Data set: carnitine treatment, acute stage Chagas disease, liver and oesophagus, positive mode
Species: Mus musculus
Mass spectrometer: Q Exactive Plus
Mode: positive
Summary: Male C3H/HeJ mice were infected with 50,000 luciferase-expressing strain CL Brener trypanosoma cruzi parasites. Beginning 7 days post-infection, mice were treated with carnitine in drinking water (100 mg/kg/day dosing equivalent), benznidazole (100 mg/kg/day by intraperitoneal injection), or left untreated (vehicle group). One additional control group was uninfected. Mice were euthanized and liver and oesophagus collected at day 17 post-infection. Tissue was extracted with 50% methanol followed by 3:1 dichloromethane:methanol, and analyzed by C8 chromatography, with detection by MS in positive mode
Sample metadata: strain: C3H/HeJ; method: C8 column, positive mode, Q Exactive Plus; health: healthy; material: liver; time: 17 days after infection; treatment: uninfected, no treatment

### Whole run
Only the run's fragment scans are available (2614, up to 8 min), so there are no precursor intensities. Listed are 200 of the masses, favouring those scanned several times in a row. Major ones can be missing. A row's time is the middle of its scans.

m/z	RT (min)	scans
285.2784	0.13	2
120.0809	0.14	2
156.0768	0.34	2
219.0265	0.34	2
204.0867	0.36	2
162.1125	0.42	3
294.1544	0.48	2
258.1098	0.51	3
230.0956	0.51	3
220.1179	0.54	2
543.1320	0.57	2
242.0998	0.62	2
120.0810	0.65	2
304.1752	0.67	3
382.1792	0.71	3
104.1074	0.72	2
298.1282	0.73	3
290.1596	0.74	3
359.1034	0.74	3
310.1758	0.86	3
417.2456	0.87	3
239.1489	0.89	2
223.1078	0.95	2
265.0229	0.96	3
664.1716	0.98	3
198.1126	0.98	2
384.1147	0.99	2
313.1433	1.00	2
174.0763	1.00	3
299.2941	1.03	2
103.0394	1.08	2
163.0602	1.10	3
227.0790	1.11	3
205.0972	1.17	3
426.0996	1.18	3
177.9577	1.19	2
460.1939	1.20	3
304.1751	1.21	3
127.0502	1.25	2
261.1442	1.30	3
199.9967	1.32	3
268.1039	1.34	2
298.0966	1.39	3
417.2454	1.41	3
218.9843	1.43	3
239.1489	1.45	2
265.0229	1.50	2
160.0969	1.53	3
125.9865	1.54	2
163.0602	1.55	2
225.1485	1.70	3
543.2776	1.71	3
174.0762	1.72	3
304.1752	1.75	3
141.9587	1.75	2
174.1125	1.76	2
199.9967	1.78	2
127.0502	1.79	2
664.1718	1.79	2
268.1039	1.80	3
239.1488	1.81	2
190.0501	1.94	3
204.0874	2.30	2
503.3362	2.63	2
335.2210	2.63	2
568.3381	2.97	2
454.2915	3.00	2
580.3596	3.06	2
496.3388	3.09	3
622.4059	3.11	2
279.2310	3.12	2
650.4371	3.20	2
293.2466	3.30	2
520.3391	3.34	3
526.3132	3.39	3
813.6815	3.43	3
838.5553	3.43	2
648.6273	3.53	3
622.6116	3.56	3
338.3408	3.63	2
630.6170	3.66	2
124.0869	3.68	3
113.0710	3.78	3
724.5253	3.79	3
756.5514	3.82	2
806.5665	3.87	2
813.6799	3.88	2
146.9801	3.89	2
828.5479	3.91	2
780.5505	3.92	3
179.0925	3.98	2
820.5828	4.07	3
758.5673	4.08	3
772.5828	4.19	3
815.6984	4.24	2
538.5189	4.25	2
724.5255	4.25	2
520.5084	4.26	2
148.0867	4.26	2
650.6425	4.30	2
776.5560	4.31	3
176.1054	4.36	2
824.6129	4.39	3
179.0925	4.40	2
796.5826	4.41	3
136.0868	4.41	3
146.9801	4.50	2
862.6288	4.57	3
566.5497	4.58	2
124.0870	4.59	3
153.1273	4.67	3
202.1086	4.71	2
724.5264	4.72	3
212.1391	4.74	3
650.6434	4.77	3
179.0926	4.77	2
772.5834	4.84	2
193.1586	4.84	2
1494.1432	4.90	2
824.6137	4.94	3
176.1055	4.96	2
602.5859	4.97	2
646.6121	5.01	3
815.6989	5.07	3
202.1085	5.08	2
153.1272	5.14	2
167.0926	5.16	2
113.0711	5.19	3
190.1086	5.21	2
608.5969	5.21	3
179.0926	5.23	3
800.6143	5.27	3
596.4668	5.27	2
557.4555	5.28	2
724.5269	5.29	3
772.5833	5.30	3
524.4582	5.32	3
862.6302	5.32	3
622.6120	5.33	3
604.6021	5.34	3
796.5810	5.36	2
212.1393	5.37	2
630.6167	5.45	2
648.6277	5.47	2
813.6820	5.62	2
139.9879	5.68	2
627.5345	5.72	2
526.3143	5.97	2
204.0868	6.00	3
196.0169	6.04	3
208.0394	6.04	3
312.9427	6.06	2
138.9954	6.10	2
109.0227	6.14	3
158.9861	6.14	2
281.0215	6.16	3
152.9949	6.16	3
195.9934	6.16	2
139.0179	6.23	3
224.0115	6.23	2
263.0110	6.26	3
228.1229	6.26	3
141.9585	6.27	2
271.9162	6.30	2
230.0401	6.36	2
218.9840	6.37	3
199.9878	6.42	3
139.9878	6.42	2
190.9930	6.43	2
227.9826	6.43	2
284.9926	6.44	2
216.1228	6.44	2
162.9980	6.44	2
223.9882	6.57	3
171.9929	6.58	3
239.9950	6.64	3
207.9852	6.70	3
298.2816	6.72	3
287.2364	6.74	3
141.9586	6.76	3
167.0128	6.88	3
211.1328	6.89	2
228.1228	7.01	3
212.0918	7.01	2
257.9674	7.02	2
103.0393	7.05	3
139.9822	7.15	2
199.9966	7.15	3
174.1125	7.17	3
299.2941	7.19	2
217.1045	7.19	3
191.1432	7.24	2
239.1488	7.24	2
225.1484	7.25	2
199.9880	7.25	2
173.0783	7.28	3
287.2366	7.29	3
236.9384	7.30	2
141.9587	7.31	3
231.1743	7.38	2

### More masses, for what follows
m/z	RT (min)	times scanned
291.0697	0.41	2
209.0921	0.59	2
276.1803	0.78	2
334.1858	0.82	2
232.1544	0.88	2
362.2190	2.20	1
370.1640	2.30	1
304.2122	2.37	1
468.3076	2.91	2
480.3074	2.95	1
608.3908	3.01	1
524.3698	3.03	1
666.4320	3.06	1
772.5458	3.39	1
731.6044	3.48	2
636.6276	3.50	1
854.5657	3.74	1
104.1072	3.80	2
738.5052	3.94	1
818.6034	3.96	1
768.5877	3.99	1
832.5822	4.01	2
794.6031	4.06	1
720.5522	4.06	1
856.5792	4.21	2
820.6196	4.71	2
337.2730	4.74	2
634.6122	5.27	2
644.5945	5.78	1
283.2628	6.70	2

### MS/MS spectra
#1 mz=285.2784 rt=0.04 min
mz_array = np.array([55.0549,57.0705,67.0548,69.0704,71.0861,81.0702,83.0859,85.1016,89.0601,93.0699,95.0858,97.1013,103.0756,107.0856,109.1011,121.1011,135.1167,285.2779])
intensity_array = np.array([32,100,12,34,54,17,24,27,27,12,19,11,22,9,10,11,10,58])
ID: [M+H]+ of C18H36O2; a weak lead is stearic acid, CCCCCCCCCCCCCCCCCC(=O)O or something close to it. Class: Fatty Acyls.
Peak assignments: 55.0549 C4H7+; 57.0705 C4H9+; 67.0548 C5H7+; 69.0704 C5H9+; 71.0861 C5H11+; 81.0702 C6H9+; 83.0859 C6H11+; 85.1016 C6H13+; 93.0699 C7H9+; 95.0858 C7H11+; 97.1013 C7H13+; 103.0756 C5H11O2+; 107.0856 C8H11+; 109.1011 C8H13+; 121.1011 C9H13+; 135.1167 C10H15+; 285.2779 precursor

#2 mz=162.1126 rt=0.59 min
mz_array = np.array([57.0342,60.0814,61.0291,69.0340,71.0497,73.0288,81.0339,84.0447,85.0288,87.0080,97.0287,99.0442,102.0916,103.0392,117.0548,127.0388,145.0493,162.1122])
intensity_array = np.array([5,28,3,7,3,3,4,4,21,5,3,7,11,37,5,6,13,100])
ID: Level 3: C7H15NO3 | [M+H]+ | Carnitine or isomer | C[N+](C)(C)CC(O)CC(=O)[O-].
Peak assignments: 57.0342 C3H5O+; 60.0814 C3H10N+; 61.0291 C2H5O2+; 85.0288 C4H5O2+; 102.0916 C5H12NO+ loss of C2H4O2; 103.0392 C4H7O3+ loss of C3H9N; 162.1122 precursor

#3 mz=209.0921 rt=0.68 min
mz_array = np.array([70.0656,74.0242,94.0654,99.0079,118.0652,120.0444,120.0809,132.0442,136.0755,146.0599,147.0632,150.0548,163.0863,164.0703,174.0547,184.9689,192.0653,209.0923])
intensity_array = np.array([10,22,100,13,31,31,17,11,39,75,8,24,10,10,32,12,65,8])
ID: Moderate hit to Kynurenine, Nc1ccccc1C(=O)CC(N)C(=O)O; C10H12N2O3 as [M+H]+. The formula is firmer than the structure.
Peak assignments: 74.0242 C2H4NO2+; 94.0654 C6H8N+; 99.0079 C4H3O3+; 118.0652 C8H8N+ loss of C2H5NO3; 120.0444 C7H6NO+ loss of C3H7NO2; 132.0442 C8H6NO+ loss of C2H7NO2; 136.0755 C8H10NO+ loss of C2H3NO2; 146.0599 C9H8NO+ loss of CH5NO2; 150.0548 C8H8NO2+ loss of C2H5NO; 163.0863 C9H11N2O+ loss of CH2O2; 164.0703 C9H10NO2+ loss of CH3NO; 174.0547 C10H8NO2+ loss of H2O + NH3; 192.0653 C10H10NO3+ loss of NH3; 209.0923 precursor

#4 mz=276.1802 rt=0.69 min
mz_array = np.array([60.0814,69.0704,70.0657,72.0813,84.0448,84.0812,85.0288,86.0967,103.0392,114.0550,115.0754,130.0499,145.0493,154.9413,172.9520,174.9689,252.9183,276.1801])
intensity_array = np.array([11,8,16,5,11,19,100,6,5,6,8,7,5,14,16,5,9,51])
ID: Fragments are those of a acylcarnitine. Mass fits CAR 6:0;O, C13H25NO5, as [M+H]+.
Peak assignments: 60.0814 C3H10N+; 69.0704 C5H9+; 70.0657 C4H8N+; 72.0813 C4H10N+; 84.0448 C4H6NO+; 84.0812 C5H10N+; 85.0288 C4H5O2+; 86.0967 C5H12N+; 103.0392 C4H7O3+; 114.0550 C5H8NO2+; 115.0754 C6H11O2+; 130.0499 C5H8NO3+; 145.0493 C6H9O4+; 276.1801 precursor

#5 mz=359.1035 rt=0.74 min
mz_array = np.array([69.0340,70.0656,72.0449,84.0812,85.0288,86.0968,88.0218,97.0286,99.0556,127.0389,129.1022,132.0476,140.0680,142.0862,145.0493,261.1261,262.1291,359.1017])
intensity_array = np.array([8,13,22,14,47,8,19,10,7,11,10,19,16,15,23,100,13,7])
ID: Tentatively Phosphopantetheine, CC(C)(COP(=O)(O)O)C(O)C(=O)NCCC(=O)NCCS (C11H23N2O7PS, [M+H]+).
Peak assignments: 69.0340 C4H5O+; 70.0656 C4H8N+; 72.0449 C3H6NO+; 84.0812 C5H10N+; 85.0288 C4H5O2+; 86.0968 C5H12N+; 88.0218 C3H6NS+; 97.0286 C5H5O2+; 99.0556 C4H7N2O+; 127.0389 C6H7O3+; 129.1022 C6H13N2O+; 132.0476 C5H10NOS+; 142.0862 C7H12NO2+; 145.0493 C6H9O4+; 261.1261 C11H21N2O3S+ loss of H3PO4; 359.1017 precursor
Chance of each structure for C11H23N2O7PS [M+H]+: Phosphopantetheine, CC(C)(COP(=O)(O)O)C(O)C(=O)NCCC(=O)NCCS, p=0.66; 4'-Phosphopantetheine, CC(C)(COO[PH](=O)O)C(O)C(=O)NCCC(=O)NCCS, p=0.05; something else, p=0.29

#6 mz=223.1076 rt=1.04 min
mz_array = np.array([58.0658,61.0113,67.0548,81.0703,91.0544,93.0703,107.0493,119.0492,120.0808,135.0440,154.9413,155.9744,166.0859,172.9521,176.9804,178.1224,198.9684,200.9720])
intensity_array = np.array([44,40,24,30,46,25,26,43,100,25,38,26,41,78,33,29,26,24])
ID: [M+H]+ of C11H14N2O3; a weak lead is Glycyl-phenylalanine, NCC(=O)NC(Cc1ccccc1)C(=O)O or something close to it.
Peak assignments: 58.0658 C3H8N+; 67.0548 C5H7+; 81.0703 C6H9+; 91.0544 C7H7+; 93.0703 C7H9+; 107.0493 C7H7O+; 119.0492 C8H7O+; 120.0808 C8H10N+; 135.0440 C8H7O2+ loss of C3H8N2O; 166.0859 C9H12NO2+ loss of C2H3NO

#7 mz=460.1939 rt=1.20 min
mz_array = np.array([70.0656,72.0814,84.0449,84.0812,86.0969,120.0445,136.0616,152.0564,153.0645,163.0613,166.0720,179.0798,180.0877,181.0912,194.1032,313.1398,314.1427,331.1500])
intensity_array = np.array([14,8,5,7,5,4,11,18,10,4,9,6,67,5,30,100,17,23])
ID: [M+H]+ of C20H25N7O6, probably 5-methyltetrahydrofolic acid, CN1c2c(nc(N)[nH]c2=O)NCC1CNc1ccc(C(=O)NC(CCC(=O)O)C(=O)O)cc1.
Peak assignments: 70.0656 C4H8N+; 72.0814 C4H10N+; 84.0449 C4H6NO+; 84.0812 C5H10N+; 86.0969 C5H12N+; 120.0445 C7H6NO+; 153.0645 C5H7N5O+•
Chance of each structure for C20H25N7O6 [M+H]+: 5-methyltetrahydrofolic acid, CN1c2c(nc(N)[nH]c2=O)NCC1CNc1ccc(C(=O)NC(CCC(=O)O)C(=O)O)cc1, p=0.75; Nc1nc2c(c(=O)[nH]1)NC(CCNc1ccc(C(=O)NC(CCC(=O)O)C(=O)O)cc1)CN2, p=0.06; NC1NC(=O)C2=C(NCC3CN(c4ccc(C(=O)NC(CCC(=O)O)C(=O)O)cc4)CN23)N1, p=0.06; Cn1c(N)nc(=O)c2c1NCC(CNc1ccc(C(=O)NC(CCC(=O)O)C(=O)O)cc1)N2, p=0.04; something else, p=0.09

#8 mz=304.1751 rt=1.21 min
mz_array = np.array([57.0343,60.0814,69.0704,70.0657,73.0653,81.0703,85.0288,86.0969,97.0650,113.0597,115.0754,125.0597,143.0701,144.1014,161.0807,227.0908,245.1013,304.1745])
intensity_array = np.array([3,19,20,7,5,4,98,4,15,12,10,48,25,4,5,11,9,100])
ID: Lipid: CAR 7:1;O2 (C14H25NO6, [M+H]+). Only the carbons, unsaturation and extra oxygens of the chain are known.
Peak assignments: 60.0814 C3H10N+; 69.0704 C5H9+; 70.0657 C4H8N+; 73.0653 C4H9O+; 85.0288 C4H5O2+; 86.0969 C5H12N+; 97.0650 C6H9O+; 113.0597 C6H9O2+; 115.0754 C6H11O2+; 125.0597 C7H9O2+; 143.0701 C7H11O3+; 144.1014 C7H14NO2+; 161.0807 C7H13O4+; 227.0908 C11H15O5+; 245.1013 C11H17O6+ loss of C3H9N; 304.1745 precursor

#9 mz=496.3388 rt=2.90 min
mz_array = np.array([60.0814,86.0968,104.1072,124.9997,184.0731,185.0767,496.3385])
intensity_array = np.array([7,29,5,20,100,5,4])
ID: LPC 16:0, C24H50NO7P, [M+H]+; lysophosphatidylcholine by its class-specific fragments. The spectrum gives chain length, not branching or attachment site.
Peak assignments: 60.0814 C3H10N+; 86.0968 C5H12N+; 104.1072 C5H14NO+; 124.9997 C2H6O4P+; 184.0731 C5H15NO4P+; 496.3385 precursor

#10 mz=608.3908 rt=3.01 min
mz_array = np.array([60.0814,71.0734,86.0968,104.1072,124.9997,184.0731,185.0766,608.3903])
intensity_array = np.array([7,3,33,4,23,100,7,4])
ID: Tentatively the lipid PC 22:1;O (C30H58NO9P, [M+H]+).
Peak assignments: 60.0814 C3H10N+; 86.0968 C5H12N+; 124.9997 C2H6O4P+; 184.0731 C5H15NO4P+; 608.3903 precursor

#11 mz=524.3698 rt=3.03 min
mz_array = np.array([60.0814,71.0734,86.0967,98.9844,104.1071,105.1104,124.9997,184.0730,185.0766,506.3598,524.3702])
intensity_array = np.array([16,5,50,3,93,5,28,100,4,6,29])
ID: Lipid: LPC 18:0 (C26H54NO7P, [M+H]+).
Peak assignments: 60.0814 C3H10N+; 86.0967 C5H12N+; 104.1071 C5H14NO+; 124.9997 C2H6O4P+; 184.0730 C5H15NO4P+; 506.3598 C26H53NO6P+ loss of H2O; 524.3702 precursor

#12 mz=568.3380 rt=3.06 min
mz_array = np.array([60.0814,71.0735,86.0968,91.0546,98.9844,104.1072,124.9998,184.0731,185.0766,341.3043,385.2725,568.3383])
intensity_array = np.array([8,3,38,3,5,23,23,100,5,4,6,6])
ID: Comes out with scan 11, and the two masses fit one molecule, C26H54NO7P, as [M+H]+ there and [M+2Na-H]+ here. Going by this scan only: Fragments are those of a lysophosphatidylcholine. Mass fits LPC 22:6, C30H50NO7P, as [M+H]+. Double-bond position and branching are not determined.
Peak assignments: 60.0814 C3H10N+; 86.0968 C5H12N+; 98.9844 H4O4P+; 104.1072 C5H14NO+; 124.9998 C2H6O4P+; 184.0731 C5H15NO4P+; 341.3043 C21H41O3+; 568.3383 precursor

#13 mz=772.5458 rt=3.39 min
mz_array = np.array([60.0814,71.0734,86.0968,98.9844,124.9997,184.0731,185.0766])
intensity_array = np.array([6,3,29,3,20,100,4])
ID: Probably PC 34:3;O, C42H78NO9P, as [M+H]+.
Peak assignments: 60.0814 C3H10N+; 86.0968 C5H12N+; 124.9997 C2H6O4P+; 184.0731 C5H15NO4P+

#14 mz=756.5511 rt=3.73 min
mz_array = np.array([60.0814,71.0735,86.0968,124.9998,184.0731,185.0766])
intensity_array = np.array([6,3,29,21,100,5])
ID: [M+H]+ of PC 34:3, C42H78NO8P (rule-based lipid annotation). Sum composition; the individual chains are not resolved.
Peak assignments: 60.0814 C3H10N+; 86.0968 C5H12N+; 124.9998 C2H6O4P+; 184.0731 C5H15NO4P+

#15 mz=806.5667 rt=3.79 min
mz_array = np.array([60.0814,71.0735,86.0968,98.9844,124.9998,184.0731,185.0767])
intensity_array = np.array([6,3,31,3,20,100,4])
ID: Lipid: PC 38:6 (C46H80NO8P, [M+H]+).
Peak assignments: 60.0814 C3H10N+; 86.0968 C5H12N+; 124.9998 C2H6O4P+; 184.0731 C5H15NO4P+

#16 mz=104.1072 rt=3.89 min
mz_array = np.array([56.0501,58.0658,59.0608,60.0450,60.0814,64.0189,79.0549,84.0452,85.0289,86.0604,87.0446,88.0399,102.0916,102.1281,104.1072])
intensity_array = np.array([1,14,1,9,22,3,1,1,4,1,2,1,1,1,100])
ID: C5H14NO, seen as [M]+; assigned to Choline, C[N+](C)(C)CCO.
Peak assignments: 56.0501 C3H6N+; 58.0658 C3H8N+ dimethyliminium; 60.0450 C2H6NO+ loss of C3H8; 60.0814 C3H10N+ protonated trimethylamine; 104.1072 precursor
Chance of each structure for C5H14NO [M]+: Choline, C[N+](C)(C)CCO, p=0.91; something else, p=0.09

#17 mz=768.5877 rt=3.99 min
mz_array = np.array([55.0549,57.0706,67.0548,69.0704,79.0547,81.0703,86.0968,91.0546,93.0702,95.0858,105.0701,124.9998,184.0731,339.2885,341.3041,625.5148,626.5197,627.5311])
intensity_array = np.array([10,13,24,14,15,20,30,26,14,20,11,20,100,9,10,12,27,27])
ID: Level 3: PC O-36:4 | C44H82NO7P | [M+H]+.
Peak assignments: 55.0549 C4H7+; 57.0706 C4H9+; 67.0548 C5H7+; 69.0704 C5H9+; 79.0547 C6H7+; 81.0703 C6H9+; 86.0968 C5H12N+; 91.0546 C7H7+; 93.0702 C7H9+; 95.0858 C7H11+; 105.0701 C8H9+; 124.9998 C2H6O4P+; 184.0731 C5H15NO4P+; 339.2885 C21H39O3+; 341.3041 C21H41O3+

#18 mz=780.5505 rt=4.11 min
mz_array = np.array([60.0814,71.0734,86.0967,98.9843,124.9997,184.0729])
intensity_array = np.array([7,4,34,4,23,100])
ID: Level 3: PC 36:5 | C44H78NO8P | [M+H]+. Only the total of carbons and double bonds is known.
Peak assignments: 60.0814 C3H10N+; 86.0967 C5H12N+; 124.9997 C2H6O4P+; 184.0729 C5H15NO4P+

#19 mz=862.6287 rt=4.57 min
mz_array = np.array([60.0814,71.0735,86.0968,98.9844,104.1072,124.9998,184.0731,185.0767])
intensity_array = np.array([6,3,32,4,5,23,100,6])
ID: Lipid: PC 42:6 (C50H88NO8P, [M+H]+).
Peak assignments: 60.0814 C3H10N+; 86.0968 C5H12N+; 98.9844 H4O4P+; 104.1072 C5H14NO+; 124.9998 C2H6O4P+; 184.0731 C5H15NO4P+

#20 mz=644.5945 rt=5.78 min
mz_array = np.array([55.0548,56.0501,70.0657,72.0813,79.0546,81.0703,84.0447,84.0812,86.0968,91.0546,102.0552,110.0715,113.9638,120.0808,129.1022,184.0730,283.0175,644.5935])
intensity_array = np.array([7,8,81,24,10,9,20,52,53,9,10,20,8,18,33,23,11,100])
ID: Probably Cer 40:1;O2, C40H79NO3, as [M+Na]+. This ion alone may not settle the call.
Peak assignments: 55.0548 C4H7+; 56.0501 C3H6N+; 70.0657 C4H8N+; 72.0813 C4H10N+; 79.0546 C6H7+; 81.0703 C6H9+; 84.0447 C4H6NO+; 84.0812 C5H10N+; 86.0968 C5H12N+; 91.0546 C7H7+; 102.0552 C4H8NO2+; 120.0808 C8H10N+; 644.5935 precursor

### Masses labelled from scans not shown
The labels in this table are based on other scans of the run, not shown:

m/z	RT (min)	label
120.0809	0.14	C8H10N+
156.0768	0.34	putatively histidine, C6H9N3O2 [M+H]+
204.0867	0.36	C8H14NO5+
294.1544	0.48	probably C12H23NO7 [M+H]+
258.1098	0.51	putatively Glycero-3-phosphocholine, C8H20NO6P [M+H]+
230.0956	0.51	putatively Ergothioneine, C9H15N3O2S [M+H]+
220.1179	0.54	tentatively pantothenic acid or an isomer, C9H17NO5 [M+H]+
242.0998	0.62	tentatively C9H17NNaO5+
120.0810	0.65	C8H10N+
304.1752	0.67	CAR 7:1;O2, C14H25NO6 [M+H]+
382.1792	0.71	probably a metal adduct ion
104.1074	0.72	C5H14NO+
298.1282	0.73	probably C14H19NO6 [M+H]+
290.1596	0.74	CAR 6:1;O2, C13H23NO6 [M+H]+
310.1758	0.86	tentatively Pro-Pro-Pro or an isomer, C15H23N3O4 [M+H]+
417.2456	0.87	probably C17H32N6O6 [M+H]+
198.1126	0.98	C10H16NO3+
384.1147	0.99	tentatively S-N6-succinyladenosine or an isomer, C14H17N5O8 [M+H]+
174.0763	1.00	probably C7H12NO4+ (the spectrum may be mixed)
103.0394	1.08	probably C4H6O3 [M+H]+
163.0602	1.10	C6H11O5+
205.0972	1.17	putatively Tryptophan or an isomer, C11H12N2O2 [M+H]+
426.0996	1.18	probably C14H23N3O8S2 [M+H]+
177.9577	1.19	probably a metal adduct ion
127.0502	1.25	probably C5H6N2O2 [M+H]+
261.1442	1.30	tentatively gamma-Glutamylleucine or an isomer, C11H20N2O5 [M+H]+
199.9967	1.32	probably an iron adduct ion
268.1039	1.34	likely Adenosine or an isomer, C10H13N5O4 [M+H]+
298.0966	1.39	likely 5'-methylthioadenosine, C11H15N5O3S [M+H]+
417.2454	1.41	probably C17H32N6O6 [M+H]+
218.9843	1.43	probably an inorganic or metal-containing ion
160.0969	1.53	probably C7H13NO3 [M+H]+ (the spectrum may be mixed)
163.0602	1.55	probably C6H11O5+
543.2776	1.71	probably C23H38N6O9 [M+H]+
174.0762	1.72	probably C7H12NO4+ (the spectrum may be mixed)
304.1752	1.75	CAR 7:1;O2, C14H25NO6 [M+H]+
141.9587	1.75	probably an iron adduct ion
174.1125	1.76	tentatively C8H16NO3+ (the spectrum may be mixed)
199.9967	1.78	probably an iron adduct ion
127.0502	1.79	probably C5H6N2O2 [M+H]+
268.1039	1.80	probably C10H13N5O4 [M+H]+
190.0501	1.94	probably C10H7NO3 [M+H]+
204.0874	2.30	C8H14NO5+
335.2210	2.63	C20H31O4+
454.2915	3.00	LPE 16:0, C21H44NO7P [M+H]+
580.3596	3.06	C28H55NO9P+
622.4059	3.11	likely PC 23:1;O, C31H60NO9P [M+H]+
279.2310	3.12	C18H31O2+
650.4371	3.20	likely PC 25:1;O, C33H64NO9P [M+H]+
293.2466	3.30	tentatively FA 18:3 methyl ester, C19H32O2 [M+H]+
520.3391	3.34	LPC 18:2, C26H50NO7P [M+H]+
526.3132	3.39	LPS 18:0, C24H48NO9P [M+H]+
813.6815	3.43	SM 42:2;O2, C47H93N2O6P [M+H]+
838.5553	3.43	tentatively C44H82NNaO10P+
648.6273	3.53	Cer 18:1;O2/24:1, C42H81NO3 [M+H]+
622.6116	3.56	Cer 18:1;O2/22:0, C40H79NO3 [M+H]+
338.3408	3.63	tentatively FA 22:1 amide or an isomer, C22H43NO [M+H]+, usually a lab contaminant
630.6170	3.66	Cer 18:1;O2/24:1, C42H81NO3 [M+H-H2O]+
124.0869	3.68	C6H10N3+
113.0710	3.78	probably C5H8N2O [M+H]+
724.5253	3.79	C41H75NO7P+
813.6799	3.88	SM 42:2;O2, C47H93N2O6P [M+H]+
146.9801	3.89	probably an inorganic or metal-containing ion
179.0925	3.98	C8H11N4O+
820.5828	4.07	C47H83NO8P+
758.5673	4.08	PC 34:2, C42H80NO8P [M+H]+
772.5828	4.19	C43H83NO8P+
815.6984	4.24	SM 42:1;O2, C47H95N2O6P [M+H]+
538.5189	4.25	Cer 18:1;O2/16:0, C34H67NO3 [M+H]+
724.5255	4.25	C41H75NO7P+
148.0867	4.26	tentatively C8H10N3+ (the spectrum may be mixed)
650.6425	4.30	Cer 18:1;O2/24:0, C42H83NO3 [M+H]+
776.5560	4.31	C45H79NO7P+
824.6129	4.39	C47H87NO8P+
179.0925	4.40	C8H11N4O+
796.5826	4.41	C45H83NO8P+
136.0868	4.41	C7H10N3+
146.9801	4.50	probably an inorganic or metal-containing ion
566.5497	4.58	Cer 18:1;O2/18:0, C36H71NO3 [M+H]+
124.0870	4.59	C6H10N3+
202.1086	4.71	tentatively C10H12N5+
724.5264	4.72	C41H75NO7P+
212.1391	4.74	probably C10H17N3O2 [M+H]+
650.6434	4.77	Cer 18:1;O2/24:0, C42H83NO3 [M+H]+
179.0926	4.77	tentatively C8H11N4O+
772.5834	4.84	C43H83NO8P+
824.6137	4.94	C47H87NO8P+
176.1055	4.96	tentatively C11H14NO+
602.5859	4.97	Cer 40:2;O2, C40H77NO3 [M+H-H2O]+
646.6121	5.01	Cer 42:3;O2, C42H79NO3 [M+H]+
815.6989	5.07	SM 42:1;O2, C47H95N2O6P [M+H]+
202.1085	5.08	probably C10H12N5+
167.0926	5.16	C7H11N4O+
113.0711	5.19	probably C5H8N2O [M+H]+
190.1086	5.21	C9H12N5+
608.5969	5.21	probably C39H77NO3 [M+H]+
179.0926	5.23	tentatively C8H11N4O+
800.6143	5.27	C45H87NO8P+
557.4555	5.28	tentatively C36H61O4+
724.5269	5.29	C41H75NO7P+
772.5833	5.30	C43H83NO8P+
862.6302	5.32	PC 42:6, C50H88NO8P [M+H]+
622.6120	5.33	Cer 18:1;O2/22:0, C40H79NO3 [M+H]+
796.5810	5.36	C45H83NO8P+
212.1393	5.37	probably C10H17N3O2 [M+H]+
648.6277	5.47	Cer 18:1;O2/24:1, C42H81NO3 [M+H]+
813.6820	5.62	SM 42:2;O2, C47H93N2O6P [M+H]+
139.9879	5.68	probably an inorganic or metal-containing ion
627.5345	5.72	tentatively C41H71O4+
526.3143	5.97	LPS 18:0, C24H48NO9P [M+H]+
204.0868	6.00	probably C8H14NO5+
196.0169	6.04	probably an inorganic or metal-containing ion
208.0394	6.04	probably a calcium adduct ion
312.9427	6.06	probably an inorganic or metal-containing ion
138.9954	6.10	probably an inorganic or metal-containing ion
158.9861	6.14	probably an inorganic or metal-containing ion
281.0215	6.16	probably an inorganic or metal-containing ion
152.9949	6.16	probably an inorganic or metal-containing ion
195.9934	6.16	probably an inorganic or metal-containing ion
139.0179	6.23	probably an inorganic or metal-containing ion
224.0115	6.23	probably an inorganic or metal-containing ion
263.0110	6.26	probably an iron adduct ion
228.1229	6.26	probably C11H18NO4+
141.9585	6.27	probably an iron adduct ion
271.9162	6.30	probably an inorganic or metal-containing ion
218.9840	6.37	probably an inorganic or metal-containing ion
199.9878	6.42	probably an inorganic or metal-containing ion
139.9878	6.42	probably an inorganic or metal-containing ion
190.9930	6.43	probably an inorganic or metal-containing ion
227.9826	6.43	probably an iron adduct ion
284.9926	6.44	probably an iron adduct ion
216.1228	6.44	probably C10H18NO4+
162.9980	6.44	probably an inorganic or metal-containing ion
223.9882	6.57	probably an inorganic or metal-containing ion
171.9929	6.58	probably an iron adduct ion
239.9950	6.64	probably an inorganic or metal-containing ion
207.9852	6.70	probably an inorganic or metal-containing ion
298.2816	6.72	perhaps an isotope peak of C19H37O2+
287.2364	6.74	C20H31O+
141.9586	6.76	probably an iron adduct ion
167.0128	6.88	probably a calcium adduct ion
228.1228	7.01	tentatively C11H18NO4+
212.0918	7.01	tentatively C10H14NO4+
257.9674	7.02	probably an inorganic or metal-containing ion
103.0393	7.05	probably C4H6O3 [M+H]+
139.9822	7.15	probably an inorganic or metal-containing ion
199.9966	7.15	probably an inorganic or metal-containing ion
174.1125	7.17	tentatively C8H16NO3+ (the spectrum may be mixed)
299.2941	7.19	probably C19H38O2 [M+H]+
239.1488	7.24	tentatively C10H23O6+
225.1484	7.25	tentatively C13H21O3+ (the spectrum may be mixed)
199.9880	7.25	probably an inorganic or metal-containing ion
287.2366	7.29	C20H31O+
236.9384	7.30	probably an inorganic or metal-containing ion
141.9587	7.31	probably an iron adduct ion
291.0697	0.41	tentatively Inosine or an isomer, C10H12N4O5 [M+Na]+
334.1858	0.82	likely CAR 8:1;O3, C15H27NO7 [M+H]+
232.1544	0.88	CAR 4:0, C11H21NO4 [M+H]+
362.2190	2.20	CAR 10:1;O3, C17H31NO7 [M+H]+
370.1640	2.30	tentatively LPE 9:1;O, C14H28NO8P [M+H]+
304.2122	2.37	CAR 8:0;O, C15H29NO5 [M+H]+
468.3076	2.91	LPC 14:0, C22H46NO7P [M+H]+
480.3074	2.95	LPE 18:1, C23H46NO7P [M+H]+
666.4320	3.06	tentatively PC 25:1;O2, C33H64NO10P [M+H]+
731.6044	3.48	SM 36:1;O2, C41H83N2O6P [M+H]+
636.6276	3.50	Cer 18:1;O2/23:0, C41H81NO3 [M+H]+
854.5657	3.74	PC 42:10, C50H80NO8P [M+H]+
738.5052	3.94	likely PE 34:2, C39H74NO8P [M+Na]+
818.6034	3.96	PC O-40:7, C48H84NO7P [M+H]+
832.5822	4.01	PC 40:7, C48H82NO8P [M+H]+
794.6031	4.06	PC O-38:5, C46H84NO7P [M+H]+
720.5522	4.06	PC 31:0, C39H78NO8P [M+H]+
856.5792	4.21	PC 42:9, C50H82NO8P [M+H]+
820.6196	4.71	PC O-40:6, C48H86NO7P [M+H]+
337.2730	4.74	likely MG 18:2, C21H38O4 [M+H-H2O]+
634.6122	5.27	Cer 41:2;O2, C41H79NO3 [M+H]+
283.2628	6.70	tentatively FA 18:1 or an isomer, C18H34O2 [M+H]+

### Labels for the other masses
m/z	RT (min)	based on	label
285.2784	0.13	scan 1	tentatively stearic acid or an isomer, C18H36O2 [M+H]+
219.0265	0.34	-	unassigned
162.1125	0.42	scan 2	tentatively Carnitine or an isomer, C7H15NO3 [M+H]+
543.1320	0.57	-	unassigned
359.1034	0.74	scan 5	tentatively Phosphopantetheine, C11H23N2O7PS [M+H]+
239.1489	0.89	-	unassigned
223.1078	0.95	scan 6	tentatively Glycyl-phenylalanine or an isomer, C11H14N2O3 [M+H]+
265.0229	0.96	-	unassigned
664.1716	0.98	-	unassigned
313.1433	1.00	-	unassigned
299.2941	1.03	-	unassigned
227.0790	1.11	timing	probably [M+Na]+ of the molecule that gives 205.0972 (putatively Tryptophan or an isomer)
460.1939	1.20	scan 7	likely 5-methyltetrahydrofolic acid, C20H25N7O6 [M+H]+
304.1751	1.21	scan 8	CAR 7:1;O2, C14H25NO6 [M+H]+
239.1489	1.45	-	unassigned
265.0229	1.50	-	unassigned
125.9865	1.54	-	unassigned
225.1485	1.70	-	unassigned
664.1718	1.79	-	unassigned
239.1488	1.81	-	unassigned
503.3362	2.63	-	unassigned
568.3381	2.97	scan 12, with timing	LPC 22:6, C30H50NO7P [M+H]+, though it may just be [M+2Na-H]+ of the molecule that gives 524.3698 (LPC 18:0)
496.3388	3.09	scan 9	LPC 16:0, C24H50NO7P [M+H]+
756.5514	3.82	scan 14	PC 34:3, C42H78NO8P [M+H]+
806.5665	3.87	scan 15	PC 38:6, C46H80NO8P [M+H]+
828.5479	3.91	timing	probably [M+Na]+ of the molecule that gives 806.5665 (PC 38:6)
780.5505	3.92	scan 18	PC 36:5, C44H78NO8P [M+H]+
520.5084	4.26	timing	probably [M+H-H2O]+ of the molecule that gives 538.5189 (Cer 18:1;O2/16:0)
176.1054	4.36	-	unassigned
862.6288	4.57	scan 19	PC 42:6, C50H88NO8P [M+H]+
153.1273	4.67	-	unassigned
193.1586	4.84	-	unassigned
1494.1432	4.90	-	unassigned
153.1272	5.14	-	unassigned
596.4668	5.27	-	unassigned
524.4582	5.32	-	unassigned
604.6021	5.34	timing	probably [M+H-H2O]+ of the molecule that gives 622.6120 (Cer 18:1;O2/22:0)
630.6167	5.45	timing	probably [M+H-H2O]+ of the molecule that gives 648.6277 (Cer 18:1;O2/24:1)
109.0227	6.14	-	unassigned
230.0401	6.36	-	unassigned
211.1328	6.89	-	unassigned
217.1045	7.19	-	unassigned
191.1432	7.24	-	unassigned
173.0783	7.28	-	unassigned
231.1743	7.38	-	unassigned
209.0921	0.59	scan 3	tentatively Kynurenine or an isomer, C10H12N2O3 [M+H]+
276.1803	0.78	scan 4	CAR 6:0;O, C13H25NO5 [M+H]+
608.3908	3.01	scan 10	tentatively PC 22:1;O, C30H58NO9P [M+H]+
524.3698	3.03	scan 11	LPC 18:0, C26H54NO7P [M+H]+
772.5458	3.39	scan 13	likely PC 34:3;O, C42H78NO9P [M+H]+
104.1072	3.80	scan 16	Choline, C5H14NO [M]+
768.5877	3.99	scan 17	PC O-36:4, C44H82NO7P [M+H]+
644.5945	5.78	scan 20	likely Cer 40:1;O2, C40H79NO3 [M+Na]+

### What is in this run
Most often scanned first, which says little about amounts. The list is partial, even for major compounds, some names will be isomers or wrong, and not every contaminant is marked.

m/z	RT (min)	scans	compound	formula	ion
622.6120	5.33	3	Cer 18:1;O2/22:0	C40H79NO3	[M+H]+
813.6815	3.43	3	SM 42:2;O2	C47H93N2O6P	[M+H]+
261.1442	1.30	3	tentatively gamma-Glutamylleucine or an isomer	C11H20N2O5	[M+H]+
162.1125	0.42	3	tentatively Carnitine or an isomer	C7H15NO3	[M+H]+
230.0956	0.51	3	putatively Ergothioneine	C9H15N3O2S	[M+H]+
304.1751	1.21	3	CAR 7:1;O2	C14H25NO6	[M+H]+
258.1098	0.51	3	putatively Glycero-3-phosphocholine	C8H20NO6P	[M+H]+
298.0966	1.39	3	likely 5'-methylthioadenosine	C11H15N5O3S	[M+H]+
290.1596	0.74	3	CAR 6:1;O2	C13H23NO6	[M+H]+
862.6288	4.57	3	PC 42:6	C50H88NO8P	[M+H]+
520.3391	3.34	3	LPC 18:2	C26H50NO7P	[M+H]+
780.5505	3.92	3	PC 36:5	C44H78NO8P	[M+H]+
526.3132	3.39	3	LPS 18:0	C24H48NO9P	[M+H]+
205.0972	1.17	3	putatively Tryptophan or an isomer	C11H12N2O2	[M+H]+
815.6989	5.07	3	SM 42:1;O2	C47H95N2O6P	[M+H]+
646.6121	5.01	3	Cer 42:3;O2	C42H79NO3	[M+H]+
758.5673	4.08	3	PC 34:2	C42H80NO8P	[M+H]+
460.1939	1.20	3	likely 5-methyltetrahydrofolic acid	C20H25N7O6	[M+H]+
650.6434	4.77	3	Cer 18:1;O2/24:0	C42H83NO3	[M+H]+
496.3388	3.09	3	LPC 16:0	C24H50NO7P	[M+H]+
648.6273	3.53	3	Cer 18:1;O2/24:1	C42H81NO3	[M+H]+
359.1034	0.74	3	tentatively Phosphopantetheine	C11H23N2O7PS	[M+H]+
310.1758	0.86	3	tentatively Pro-Pro-Pro or an isomer	C15H23N3O4	[M+H]+
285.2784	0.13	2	tentatively stearic acid or an isomer	C18H36O2	[M+H]+
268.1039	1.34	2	likely Adenosine or an isomer	C10H13N5O4	[M+H]+
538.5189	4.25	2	Cer 18:1;O2/16:0	C34H67NO3	[M+H]+
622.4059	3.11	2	likely PC 23:1;O	C31H60NO9P	[M+H]+
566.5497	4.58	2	Cer 18:1;O2/18:0	C36H71NO3	[M+H]+
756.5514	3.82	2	PC 34:3	C42H78NO8P	[M+H]+
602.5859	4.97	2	Cer 40:2;O2	C40H77NO3	[M+H-H2O]+
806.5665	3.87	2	PC 38:6	C46H80NO8P	[M+H]+
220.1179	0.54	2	tentatively pantothenic acid or an isomer	C9H17NO5	[M+H]+
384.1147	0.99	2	tentatively S-N6-succinyladenosine or an isomer	C14H17N5O8	[M+H]+
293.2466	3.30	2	tentatively FA 18:3 methyl ester	C19H32O2	[M+H]+
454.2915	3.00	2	LPE 16:0	C21H44NO7P	[M+H]+
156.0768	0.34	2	putatively histidine	C6H9N3O2	[M+H]+
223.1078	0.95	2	tentatively Glycyl-phenylalanine or an isomer	C11H14N2O3	[M+H]+
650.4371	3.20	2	likely PC 25:1;O	C33H64NO9P	[M+H]+
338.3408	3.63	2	tentatively FA 22:1 amide or an isomer, usually a lab contaminant	C22H43NO	[M+H]+
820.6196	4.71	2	PC O-40:6	C48H86NO7P	[M+H]+
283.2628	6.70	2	tentatively FA 18:1 or an isomer	C18H34O2	[M+H]+
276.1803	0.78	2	CAR 6:0;O	C13H25NO5	[M+H]+
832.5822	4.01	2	PC 40:7	C48H82NO8P	[M+H]+
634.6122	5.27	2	Cer 41:2;O2	C41H79NO3	[M+H]+
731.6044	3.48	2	SM 36:1;O2	C41H83N2O6P	[M+H]+
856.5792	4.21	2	PC 42:9	C50H82NO8P	[M+H]+
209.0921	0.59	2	tentatively Kynurenine or an isomer	C10H12N2O3	[M+H]+
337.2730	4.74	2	likely MG 18:2	C21H38O4	[M+H-H2O]+
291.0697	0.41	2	tentatively Inosine or an isomer	C10H12N4O5	[M+Na]+
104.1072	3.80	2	Choline	C5H14NO	[M]+
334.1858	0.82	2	likely CAR 8:1;O3	C15H27NO7	[M+H]+
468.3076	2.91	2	LPC 14:0	C22H46NO7P	[M+H]+
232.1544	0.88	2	CAR 4:0	C11H21NO4	[M+H]+
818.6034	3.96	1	PC O-40:7	C48H84NO7P	[M+H]+
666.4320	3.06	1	tentatively PC 25:1;O2	C33H64NO10P	[M+H]+
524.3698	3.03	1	LPC 18:0	C26H54NO7P	[M+H]+
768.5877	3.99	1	PC O-36:4	C44H82NO7P	[M+H]+
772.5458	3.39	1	likely PC 34:3;O	C42H78NO9P	[M+H]+
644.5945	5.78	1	likely Cer 40:1;O2	C40H79NO3	[M+Na]+
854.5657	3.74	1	PC 42:10	C50H80NO8P	[M+H]+
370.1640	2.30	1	tentatively LPE 9:1;O	C14H28NO8P	[M+H]+
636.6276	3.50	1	Cer 18:1;O2/23:0	C41H81NO3	[M+H]+
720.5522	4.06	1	PC 31:0	C39H78NO8P	[M+H]+
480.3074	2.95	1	LPE 18:1	C23H46NO7P	[M+H]+
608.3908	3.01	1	tentatively PC 22:1;O	C30H58NO9P	[M+H]+
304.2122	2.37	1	CAR 8:0;O	C15H29NO5	[M+H]+
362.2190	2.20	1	CAR 10:1;O3	C17H31NO7	[M+H]+
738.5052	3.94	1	likely PE 34:2	C39H74NO8P	[M+Na]+
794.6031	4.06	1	PC O-38:5	C46H84NO7P	[M+H]+